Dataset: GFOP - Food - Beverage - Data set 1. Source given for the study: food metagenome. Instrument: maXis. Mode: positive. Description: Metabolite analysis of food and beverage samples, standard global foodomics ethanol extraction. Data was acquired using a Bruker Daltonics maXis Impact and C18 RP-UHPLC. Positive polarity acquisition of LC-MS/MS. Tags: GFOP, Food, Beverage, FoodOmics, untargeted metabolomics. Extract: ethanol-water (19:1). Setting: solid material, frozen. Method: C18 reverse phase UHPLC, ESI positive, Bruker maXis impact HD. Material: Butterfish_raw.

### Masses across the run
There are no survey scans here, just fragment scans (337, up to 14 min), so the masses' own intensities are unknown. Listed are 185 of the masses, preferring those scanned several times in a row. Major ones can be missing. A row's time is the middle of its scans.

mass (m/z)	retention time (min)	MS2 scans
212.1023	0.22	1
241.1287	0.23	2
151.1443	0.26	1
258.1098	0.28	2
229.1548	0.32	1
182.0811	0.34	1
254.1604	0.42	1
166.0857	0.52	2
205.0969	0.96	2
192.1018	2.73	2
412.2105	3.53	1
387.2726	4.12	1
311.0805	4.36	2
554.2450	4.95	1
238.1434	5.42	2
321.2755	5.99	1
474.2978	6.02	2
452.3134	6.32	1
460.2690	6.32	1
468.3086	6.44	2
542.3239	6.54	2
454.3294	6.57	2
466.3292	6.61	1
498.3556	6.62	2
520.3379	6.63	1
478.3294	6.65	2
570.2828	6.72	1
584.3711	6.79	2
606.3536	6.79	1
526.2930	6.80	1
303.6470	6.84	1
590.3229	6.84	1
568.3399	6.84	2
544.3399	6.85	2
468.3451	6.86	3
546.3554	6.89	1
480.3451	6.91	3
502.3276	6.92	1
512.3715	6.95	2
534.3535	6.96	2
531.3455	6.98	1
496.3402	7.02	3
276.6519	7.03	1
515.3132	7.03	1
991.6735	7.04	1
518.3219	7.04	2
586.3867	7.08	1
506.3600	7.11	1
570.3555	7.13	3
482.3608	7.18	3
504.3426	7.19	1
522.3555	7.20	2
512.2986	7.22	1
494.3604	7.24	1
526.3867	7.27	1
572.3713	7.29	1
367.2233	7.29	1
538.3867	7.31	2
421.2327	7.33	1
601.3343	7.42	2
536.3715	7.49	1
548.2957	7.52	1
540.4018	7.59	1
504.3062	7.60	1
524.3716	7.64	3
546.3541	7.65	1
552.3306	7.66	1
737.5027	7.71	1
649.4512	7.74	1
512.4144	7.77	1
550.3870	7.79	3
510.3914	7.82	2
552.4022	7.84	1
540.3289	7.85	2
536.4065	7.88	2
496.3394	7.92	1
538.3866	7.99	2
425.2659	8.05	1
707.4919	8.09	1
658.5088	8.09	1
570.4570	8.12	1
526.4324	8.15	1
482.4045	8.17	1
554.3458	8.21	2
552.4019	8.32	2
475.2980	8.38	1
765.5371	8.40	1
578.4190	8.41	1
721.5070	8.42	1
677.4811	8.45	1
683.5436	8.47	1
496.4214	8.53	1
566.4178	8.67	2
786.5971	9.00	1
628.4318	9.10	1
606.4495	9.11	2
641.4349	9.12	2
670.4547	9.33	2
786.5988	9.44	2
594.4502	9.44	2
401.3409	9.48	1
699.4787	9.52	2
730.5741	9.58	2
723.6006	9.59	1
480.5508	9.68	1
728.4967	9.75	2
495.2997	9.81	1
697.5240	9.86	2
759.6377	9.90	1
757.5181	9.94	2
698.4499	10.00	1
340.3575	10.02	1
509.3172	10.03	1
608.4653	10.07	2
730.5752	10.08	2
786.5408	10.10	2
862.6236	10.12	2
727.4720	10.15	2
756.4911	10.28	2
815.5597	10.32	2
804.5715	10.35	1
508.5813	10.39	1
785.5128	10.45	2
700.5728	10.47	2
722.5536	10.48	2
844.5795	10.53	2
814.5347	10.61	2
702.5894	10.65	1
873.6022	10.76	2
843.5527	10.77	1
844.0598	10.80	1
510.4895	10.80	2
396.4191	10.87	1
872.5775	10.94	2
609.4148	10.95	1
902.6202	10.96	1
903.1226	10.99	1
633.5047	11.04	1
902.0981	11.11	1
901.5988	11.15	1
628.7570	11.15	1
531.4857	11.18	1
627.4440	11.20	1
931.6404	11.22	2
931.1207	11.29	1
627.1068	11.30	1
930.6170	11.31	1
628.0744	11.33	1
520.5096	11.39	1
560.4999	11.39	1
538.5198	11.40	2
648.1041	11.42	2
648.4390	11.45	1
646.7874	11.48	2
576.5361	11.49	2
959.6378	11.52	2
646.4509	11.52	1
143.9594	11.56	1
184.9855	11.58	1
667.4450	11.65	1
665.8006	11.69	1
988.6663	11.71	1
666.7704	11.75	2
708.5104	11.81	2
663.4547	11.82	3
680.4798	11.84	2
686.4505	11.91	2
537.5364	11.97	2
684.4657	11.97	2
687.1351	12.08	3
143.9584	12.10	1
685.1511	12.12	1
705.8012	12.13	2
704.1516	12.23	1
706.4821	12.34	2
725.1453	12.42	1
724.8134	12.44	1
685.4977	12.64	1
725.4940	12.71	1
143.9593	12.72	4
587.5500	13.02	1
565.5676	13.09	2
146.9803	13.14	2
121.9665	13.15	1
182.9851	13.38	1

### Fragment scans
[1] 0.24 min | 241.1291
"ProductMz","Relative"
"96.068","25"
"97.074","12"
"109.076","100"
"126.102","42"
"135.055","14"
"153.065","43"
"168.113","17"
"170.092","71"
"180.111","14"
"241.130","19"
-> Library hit: Anserine; C10H16N4O3; [M+H]+; Cn1cncc1CC(N=C(O)CCN)C(=O)O.

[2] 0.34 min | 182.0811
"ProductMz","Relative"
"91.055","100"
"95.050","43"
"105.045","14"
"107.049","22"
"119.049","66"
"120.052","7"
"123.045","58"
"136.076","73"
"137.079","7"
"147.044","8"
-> Neutral formula C9H11NO3 ([M+H]+); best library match Tyrosine, SMILES NC(Cc1ccc(O)cc1)C(=O)O.

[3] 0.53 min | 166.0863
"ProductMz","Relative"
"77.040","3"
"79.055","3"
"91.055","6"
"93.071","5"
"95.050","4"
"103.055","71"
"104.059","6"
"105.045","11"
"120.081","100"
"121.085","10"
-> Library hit: Phenylalanine; C9H11NO2; [M+H]+; NC(Cc1ccccc1)C(=O)O.

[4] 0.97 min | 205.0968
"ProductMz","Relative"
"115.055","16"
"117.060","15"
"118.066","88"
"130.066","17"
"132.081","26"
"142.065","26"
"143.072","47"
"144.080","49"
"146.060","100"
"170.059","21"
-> Fragment formulas: 146.060 C9H8NO+, 118.066 C8H8N+. Neutral formula C11H12N2O2 ([M+H]+); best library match Tryptophan, SMILES NC(Cc1c[nH]c2ccccc12)C(=O)O.

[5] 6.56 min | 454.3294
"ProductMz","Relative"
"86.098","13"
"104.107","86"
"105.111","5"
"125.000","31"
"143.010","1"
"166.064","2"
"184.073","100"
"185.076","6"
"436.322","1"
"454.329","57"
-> Likely the lipid LPC O-14:0 (C22H48NO6P, [M+H]+). (p = 0.80)

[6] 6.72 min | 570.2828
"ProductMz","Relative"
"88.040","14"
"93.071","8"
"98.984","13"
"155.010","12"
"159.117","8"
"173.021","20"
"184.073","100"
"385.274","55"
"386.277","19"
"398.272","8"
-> Likely the lipid LPS 22:6 (C28H44NO9P, [M+H]+). (p = 0.81)

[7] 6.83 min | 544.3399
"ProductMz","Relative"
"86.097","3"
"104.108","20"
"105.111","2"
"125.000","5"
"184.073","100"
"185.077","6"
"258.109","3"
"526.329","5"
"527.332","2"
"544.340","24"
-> Level 3: LPC 20:4 | C28H50NO7P | [M+H]+.

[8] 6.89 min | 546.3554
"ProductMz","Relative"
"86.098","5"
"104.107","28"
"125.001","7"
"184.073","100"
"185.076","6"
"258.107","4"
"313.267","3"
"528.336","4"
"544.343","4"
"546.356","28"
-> Fragments: 125.001 C2H6O4P+, 104.107 C5H14NO+. LPC 20:3, C28H52NO7P, [M+H]+; lysophosphatidylcholine by its class-specific fragments. Double-bond position and branching are not determined.

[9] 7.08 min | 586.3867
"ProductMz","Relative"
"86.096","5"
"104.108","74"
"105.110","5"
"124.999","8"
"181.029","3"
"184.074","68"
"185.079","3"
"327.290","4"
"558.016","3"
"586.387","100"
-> Fragments are those of a lysophosphatidylcholine. Mass fits LPC 23:4, C31H56NO7P, as [M+H]+.

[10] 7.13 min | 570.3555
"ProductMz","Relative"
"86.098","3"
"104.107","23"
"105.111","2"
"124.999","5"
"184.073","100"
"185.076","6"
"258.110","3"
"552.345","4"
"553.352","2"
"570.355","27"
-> Assigned ions: 552.345 C30H51NO6P+, 124.999 C2H6O4P+, 104.107 C5H14NO+. Fragments are those of a lysophosphatidylcholine. Mass fits LPC 22:5, C30H52NO7P, as [M+H]+.

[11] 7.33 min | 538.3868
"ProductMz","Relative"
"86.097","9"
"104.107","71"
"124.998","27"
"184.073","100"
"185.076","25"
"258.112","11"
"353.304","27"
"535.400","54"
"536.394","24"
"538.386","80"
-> [M+H]+ of LPC 19:0, C27H56NO7P (rule-based lipid annotation). The spectrum gives chain length, not branching or attachment site.

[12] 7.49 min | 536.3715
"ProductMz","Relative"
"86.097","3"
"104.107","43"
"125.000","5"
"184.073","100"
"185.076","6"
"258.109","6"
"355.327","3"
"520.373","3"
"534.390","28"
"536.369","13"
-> Level 3: LPC 19:1 | C27H54NO7P | [M+H]+.

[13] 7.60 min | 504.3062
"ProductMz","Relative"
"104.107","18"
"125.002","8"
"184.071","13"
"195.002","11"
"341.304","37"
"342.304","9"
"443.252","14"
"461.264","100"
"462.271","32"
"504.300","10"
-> A weak lead: LPE 18:0, C23H48NO7P, [M+Na]+. (p = 0.63)

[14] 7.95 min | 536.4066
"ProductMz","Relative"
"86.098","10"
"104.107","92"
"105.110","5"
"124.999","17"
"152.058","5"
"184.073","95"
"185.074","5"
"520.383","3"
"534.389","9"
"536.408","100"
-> A weak lead: LPC O-20:1, C28H58NO6P, [M+H]+. This scan alone may not settle the call. (p = 0.86)

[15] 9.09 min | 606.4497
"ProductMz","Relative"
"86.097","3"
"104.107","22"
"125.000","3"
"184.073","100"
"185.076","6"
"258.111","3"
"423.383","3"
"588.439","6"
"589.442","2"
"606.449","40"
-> [M+H]+ of LPC 24:1, C32H64NO7P (rule-based lipid annotation).

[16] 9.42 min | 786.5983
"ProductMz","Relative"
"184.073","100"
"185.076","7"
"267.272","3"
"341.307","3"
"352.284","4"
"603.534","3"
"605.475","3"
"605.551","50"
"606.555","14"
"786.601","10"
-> Lipid: PC 36:2 (C44H84NO8P, [M+H]+).

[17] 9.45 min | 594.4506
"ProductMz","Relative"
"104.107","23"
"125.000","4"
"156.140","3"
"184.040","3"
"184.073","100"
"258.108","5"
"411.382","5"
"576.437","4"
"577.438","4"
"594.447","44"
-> Peaks explained: 411.382 C26H51O3+, 104.107 C5H14NO+. [M+H]+ of LPC 23:0, C31H64NO7P (rule-based lipid annotation).

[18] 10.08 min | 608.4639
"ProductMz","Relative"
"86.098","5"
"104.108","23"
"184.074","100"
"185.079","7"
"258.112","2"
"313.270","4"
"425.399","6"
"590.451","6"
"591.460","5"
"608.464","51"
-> Fragments: 425.399 C27H53O3+, 104.108 C5H14NO+. [M+H]+ of LPC 24:0, C32H66NO7P (rule-based lipid annotation).

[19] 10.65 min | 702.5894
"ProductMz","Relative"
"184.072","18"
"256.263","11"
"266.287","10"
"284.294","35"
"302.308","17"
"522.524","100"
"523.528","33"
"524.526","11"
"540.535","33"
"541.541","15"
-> Losses from the precursor: C6H10O5 to 540.535. Assigned product ions: 522.524 C34H68NO2+, 284.294 C18H38NO+. A weak lead: HexCer 34:0;O2, C40H79NO8, [M+H]+. (p = 0.64)

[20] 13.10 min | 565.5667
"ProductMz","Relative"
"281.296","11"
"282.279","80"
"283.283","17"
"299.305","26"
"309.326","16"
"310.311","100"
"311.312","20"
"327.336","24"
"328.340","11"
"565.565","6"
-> Tentatively N-[2-(hexadecanoylamino)ethyl]octadecanamide, CCCCCCCCCCCCCCCCCC(=O)NCCNC(=O)CCCCCCCCCCCCCCC or a related isomer (C36H72N2O2, [M+H]+). (p = 0.64)

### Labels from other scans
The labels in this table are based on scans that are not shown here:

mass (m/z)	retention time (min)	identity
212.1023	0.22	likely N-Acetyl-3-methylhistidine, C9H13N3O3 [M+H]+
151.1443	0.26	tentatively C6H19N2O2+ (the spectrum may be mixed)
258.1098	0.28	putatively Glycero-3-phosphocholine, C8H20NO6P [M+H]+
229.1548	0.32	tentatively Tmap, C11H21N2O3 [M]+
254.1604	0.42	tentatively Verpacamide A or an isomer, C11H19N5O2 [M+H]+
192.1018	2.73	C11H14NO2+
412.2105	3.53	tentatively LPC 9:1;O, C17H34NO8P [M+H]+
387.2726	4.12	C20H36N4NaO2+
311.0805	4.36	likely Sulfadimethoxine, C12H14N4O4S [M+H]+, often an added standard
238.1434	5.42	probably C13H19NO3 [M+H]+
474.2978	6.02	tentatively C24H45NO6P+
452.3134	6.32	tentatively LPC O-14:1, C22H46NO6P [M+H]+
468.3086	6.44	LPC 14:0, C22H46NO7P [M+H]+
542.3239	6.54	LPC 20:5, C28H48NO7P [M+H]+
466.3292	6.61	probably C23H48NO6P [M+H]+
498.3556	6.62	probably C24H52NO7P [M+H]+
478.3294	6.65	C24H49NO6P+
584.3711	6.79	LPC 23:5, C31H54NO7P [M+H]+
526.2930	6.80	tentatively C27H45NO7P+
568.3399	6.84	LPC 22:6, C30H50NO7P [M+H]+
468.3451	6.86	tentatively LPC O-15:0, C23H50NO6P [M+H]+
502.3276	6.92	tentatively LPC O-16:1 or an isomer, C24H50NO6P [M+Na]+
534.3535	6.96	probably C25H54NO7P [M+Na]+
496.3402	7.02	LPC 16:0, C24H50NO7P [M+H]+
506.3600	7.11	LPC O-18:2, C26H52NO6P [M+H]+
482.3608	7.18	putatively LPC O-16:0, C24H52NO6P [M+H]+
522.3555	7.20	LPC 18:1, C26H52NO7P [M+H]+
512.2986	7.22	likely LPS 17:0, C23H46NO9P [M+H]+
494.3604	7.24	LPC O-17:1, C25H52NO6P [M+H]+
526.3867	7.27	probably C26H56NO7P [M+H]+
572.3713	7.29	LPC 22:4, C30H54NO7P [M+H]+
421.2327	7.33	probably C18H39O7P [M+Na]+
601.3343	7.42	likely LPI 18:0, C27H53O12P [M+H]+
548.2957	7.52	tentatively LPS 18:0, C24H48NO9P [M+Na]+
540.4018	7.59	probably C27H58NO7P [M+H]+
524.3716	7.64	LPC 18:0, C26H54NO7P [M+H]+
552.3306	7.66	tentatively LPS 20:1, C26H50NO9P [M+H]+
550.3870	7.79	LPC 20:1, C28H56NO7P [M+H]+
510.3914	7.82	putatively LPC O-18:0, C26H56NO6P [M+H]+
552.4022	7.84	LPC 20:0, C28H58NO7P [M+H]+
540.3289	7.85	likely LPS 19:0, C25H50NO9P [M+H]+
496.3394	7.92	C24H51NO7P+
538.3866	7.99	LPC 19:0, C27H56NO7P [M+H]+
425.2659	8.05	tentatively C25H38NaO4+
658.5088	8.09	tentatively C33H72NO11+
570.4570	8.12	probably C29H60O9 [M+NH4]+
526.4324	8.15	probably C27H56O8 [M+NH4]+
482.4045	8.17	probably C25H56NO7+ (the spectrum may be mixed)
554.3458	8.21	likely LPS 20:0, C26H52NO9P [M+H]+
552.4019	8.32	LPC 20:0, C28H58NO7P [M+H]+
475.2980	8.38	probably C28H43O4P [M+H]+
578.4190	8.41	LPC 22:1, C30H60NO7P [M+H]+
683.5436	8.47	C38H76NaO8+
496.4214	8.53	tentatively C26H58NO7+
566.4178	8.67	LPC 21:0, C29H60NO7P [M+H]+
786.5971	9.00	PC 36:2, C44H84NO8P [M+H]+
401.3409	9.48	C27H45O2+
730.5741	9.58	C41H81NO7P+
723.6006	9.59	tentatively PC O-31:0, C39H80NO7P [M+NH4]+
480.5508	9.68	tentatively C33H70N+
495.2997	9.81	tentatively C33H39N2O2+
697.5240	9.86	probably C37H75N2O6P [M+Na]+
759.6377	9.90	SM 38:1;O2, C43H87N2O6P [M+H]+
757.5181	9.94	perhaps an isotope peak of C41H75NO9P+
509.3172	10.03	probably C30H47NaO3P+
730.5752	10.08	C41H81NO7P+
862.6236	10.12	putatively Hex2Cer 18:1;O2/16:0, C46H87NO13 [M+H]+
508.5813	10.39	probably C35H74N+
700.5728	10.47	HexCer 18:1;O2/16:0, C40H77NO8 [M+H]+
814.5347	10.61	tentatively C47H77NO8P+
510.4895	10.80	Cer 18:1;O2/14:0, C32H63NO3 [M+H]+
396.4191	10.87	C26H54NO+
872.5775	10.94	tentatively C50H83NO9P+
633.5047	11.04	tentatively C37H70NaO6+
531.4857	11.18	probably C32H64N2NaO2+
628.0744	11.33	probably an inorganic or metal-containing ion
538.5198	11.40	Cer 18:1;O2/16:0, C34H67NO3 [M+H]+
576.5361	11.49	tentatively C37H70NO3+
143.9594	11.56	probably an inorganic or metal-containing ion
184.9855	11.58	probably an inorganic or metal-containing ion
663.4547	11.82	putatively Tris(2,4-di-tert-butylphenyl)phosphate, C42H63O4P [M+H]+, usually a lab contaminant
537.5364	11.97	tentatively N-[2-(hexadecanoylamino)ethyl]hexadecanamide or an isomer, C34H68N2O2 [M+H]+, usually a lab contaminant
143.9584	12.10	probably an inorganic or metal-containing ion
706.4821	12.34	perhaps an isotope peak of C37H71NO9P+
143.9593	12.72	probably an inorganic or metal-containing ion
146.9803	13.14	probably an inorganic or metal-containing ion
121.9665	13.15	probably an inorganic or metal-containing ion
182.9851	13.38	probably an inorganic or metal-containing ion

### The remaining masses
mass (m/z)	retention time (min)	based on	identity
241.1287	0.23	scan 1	putatively Anserine, C10H16N4O3 [M+H]+
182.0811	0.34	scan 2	putatively Tyrosine, C9H11NO3 [M+H]+
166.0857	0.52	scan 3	putatively Phenylalanine, C9H11NO2 [M+H]+
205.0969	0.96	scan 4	putatively Tryptophan, C11H12N2O2 [M+H]+
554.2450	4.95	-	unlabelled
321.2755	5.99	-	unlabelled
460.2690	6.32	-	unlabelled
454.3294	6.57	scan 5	likely LPC O-14:0, C22H48NO6P [M+H]+
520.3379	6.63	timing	probably [M+Na]+ of the molecule that gives 498.3556 (C24H52NO7P)
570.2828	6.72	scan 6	likely LPS 22:6, C28H44NO9P [M+H]+
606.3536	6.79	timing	probably [M+Na]+ of the molecule that gives 584.3711 (LPC 23:5)
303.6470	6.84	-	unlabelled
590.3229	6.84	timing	probably [M+Na]+ of the molecule that gives 568.3399 (LPC 22:6)
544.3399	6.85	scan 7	LPC 20:4, C28H50NO7P [M+H]+
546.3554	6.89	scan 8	LPC 20:3, C28H52NO7P [M+H]+
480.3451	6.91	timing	probably [M+H]+ of the molecule that gives 502.3276 (tentatively LPC O-16:1 or an isomer)
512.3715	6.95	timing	probably [M+H]+ of the molecule that gives 534.3535 (C25H54NO7P)
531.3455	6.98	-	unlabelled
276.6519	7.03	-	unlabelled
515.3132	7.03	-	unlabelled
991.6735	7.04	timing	probably [2M+H]+ of the molecule that gives 496.3402 (LPC 16:0)
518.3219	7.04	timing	probably [M+Na]+ of the molecule that gives 496.3402 (LPC 16:0)
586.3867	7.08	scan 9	LPC 23:4, C31H56NO7P [M+H]+
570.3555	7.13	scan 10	LPC 22:5, C30H52NO7P [M+H]+
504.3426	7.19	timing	probably [M+Na]+ of the molecule that gives 482.3608 (putatively LPC O-16:0)
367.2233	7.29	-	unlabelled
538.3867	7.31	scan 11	LPC 19:0, C27H56NO7P [M+H]+
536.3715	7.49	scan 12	LPC 19:1, C27H54NO7P [M+H]+
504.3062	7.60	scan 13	tentatively LPE 18:0, C23H48NO7P [M+Na]+
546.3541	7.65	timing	probably [M+Na]+ of the molecule that gives 524.3716 (LPC 18:0)
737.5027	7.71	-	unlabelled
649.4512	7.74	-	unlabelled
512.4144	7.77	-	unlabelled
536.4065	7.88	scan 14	tentatively LPC O-20:1, C28H58NO6P [M+H]+
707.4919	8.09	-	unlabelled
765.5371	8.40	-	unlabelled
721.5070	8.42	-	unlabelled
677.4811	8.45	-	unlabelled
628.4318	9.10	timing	probably [M+Na]+ of the molecule that gives 606.4495 (LPC 24:1)
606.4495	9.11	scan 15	LPC 24:1, C32H64NO7P [M+H]+
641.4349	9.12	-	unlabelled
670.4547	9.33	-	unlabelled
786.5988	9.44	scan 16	PC 36:2, C44H84NO8P [M+H]+
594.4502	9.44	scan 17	LPC 23:0, C31H64NO7P [M+H]+
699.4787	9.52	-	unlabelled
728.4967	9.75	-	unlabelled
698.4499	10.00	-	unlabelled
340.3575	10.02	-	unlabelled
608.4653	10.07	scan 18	LPC 24:0, C32H66NO7P [M+H]+
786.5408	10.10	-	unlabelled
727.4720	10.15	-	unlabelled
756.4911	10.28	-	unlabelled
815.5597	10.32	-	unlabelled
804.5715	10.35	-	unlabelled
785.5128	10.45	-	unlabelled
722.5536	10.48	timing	probably [M+Na]+ of the molecule that gives 700.5728 (HexCer 18:1;O2/16:0)
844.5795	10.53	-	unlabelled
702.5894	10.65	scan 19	tentatively HexCer 34:0;O2, C40H79NO8 [M+H]+
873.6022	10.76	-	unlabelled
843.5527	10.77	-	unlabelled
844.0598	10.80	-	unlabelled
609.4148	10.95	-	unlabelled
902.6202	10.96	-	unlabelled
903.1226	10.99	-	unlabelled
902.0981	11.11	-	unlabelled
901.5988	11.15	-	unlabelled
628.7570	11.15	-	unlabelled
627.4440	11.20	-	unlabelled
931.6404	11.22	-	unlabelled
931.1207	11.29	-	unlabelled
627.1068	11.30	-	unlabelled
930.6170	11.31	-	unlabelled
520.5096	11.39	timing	probably [M+H-H2O]+ of the molecule that gives 538.5198 (Cer 18:1;O2/16:0)
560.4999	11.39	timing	probably [M+Na]+ of the molecule that gives 538.5198 (Cer 18:1;O2/16:0)
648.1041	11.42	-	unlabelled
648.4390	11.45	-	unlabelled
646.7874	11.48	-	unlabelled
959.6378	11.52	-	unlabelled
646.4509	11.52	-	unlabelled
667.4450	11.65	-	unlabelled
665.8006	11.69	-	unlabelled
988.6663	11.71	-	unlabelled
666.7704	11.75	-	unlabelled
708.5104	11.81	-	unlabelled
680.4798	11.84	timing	probably [M+NH4]+ of the molecule that gives 663.4547 (putatively Tris(2,4-di-tert-butylphenyl)phosphate), usually a lab contaminant
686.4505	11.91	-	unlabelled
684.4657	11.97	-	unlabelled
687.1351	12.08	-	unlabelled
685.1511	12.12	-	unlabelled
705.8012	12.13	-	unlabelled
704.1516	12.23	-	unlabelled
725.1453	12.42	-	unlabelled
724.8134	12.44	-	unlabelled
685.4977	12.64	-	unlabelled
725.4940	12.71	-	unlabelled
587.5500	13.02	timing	probably [M+Na]+ of the molecule that gives 565.5676 (tentatively N-[2-(hexadecanoylamino)ethyl]octadecanamide or an isomer), usually a lab contaminant
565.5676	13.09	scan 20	tentatively N-[2-(hexadecanoylamino)ethyl]octadecanamide or an isomer, C36H72N2O2 [M+H]+, usually a lab contaminant

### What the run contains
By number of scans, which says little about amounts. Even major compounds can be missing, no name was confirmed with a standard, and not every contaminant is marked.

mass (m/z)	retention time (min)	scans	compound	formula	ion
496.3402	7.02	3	LPC 16:0	C24H50NO7P	[M+H]+
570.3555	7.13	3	LPC 22:5	C30H52NO7P	[M+H]+
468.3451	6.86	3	tentatively LPC O-15:0	C23H50NO6P	[M+H]+
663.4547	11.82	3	putatively Tris(2,4-di-tert-butylphenyl)phosphate, usually a lab contaminant	C42H63O4P	[M+H]+
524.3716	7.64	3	LPC 18:0	C26H54NO7P	[M+H]+
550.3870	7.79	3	LPC 20:1	C28H56NO7P	[M+H]+
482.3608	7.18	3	putatively LPC O-16:0	C24H52NO6P	[M+H]+
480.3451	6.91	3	tentatively LPC O-16:1 or an isomer	C24H50NO6P	probably [M+H]+
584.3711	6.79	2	LPC 23:5	C31H54NO7P	[M+H]+
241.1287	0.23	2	putatively Anserine	C10H16N4O3	[M+H]+
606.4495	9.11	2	LPC 24:1	C32H64NO7P	[M+H]+
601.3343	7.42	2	likely LPI 18:0	C27H53O12P	[M+H]+
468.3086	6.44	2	LPC 14:0	C22H46NO7P	[M+H]+
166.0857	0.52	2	putatively Phenylalanine	C9H11NO2	[M+H]+
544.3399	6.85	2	LPC 20:4	C28H50NO7P	[M+H]+
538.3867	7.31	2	LPC 19:0	C27H56NO7P	[M+H]+
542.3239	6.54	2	LPC 20:5	C28H48NO7P	[M+H]+
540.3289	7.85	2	likely LPS 19:0	C25H50NO9P	[M+H]+
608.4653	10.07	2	LPC 24:0	C32H66NO7P	[M+H]+
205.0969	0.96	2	putatively Tryptophan	C11H12N2O2	[M+H]+
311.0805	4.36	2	likely Sulfadimethoxine, often an added standard	C12H14N4O4S	[M+H]+
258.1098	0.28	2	putatively Glycero-3-phosphocholine	C8H20NO6P	[M+H]+
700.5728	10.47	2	HexCer 18:1;O2/16:0	C40H77NO8	[M+H]+
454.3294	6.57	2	likely LPC O-14:0	C22H48NO6P	[M+H]+
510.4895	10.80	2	Cer 18:1;O2/14:0	C32H63NO3	[M+H]+
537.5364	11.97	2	tentatively N-[2-(hexadecanoylamino)ethyl]hexadecanamide or an isomer, usually a lab contaminant	C34H68N2O2	[M+H]+
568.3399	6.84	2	LPC 22:6	C30H50NO7P	[M+H]+
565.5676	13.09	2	tentatively N-[2-(hexadecanoylamino)ethyl]octadecanamide or an isomer, usually a lab contaminant	C36H72N2O2	[M+H]+
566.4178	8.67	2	LPC 21:0	C29H60NO7P	[M+H]+
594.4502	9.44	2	LPC 23:0	C31H64NO7P	[M+H]+
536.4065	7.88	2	tentatively LPC O-20:1	C28H58NO6P	[M+H]+
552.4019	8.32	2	LPC 20:0	C28H58NO7P	[M+H]+
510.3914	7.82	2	putatively LPC O-18:0	C26H56NO6P	[M+H]+
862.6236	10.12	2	putatively Hex2Cer 18:1;O2/16:0	C46H87NO13	[M+H]+
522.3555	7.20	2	LPC 18:1	C26H52NO7P	[M+H]+
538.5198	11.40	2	Cer 18:1;O2/16:0	C34H67NO3	[M+H]+
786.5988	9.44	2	PC 36:2	C44H84NO8P	[M+H]+
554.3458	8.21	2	likely LPS 20:0	C26H52NO9P	[M+H]+
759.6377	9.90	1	SM 38:1;O2	C43H87N2O6P	[M+H]+
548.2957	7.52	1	tentatively LPS 18:0	C24H48NO9P	[M+Na]+
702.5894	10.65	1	tentatively HexCer 34:0;O2	C40H79NO8	[M+H]+
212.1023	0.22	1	likely N-Acetyl-3-methylhistidine	C9H13N3O3	[M+H]+
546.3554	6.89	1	LPC 20:3	C28H52NO7P	[M+H]+
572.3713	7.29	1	LPC 22:4	C30H54NO7P	[M+H]+
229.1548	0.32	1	tentatively Tmap	C11H21N2O3	[M]+
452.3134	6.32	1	tentatively LPC O-14:1	C22H46NO6P	[M+H]+
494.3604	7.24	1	LPC O-17:1	C25H52NO6P	[M+H]+
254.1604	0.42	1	tentatively Verpacamide A or an isomer	C11H19N5O2	[M+H]+
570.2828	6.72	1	likely LPS 22:6	C28H44NO9P	[M+H]+
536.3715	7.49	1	LPC 19:1	C27H54NO7P	[M+H]+
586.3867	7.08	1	LPC 23:4	C31H56NO7P	[M+H]+
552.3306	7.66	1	tentatively LPS 20:1	C26H50NO9P	[M+H]+
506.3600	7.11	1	LPC O-18:2	C26H52NO6P	[M+H]+
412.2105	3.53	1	tentatively LPC 9:1;O	C17H34NO8P	[M+H]+
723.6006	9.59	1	tentatively PC O-31:0	C39H80NO7P	[M+NH4]+
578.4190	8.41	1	LPC 22:1	C30H60NO7P	[M+H]+
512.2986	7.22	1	likely LPS 17:0	C23H46NO9P	[M+H]+
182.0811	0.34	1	putatively Tyrosine	C9H11NO3	[M+H]+
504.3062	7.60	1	tentatively LPE 18:0	C23H48NO7P	[M+Na]+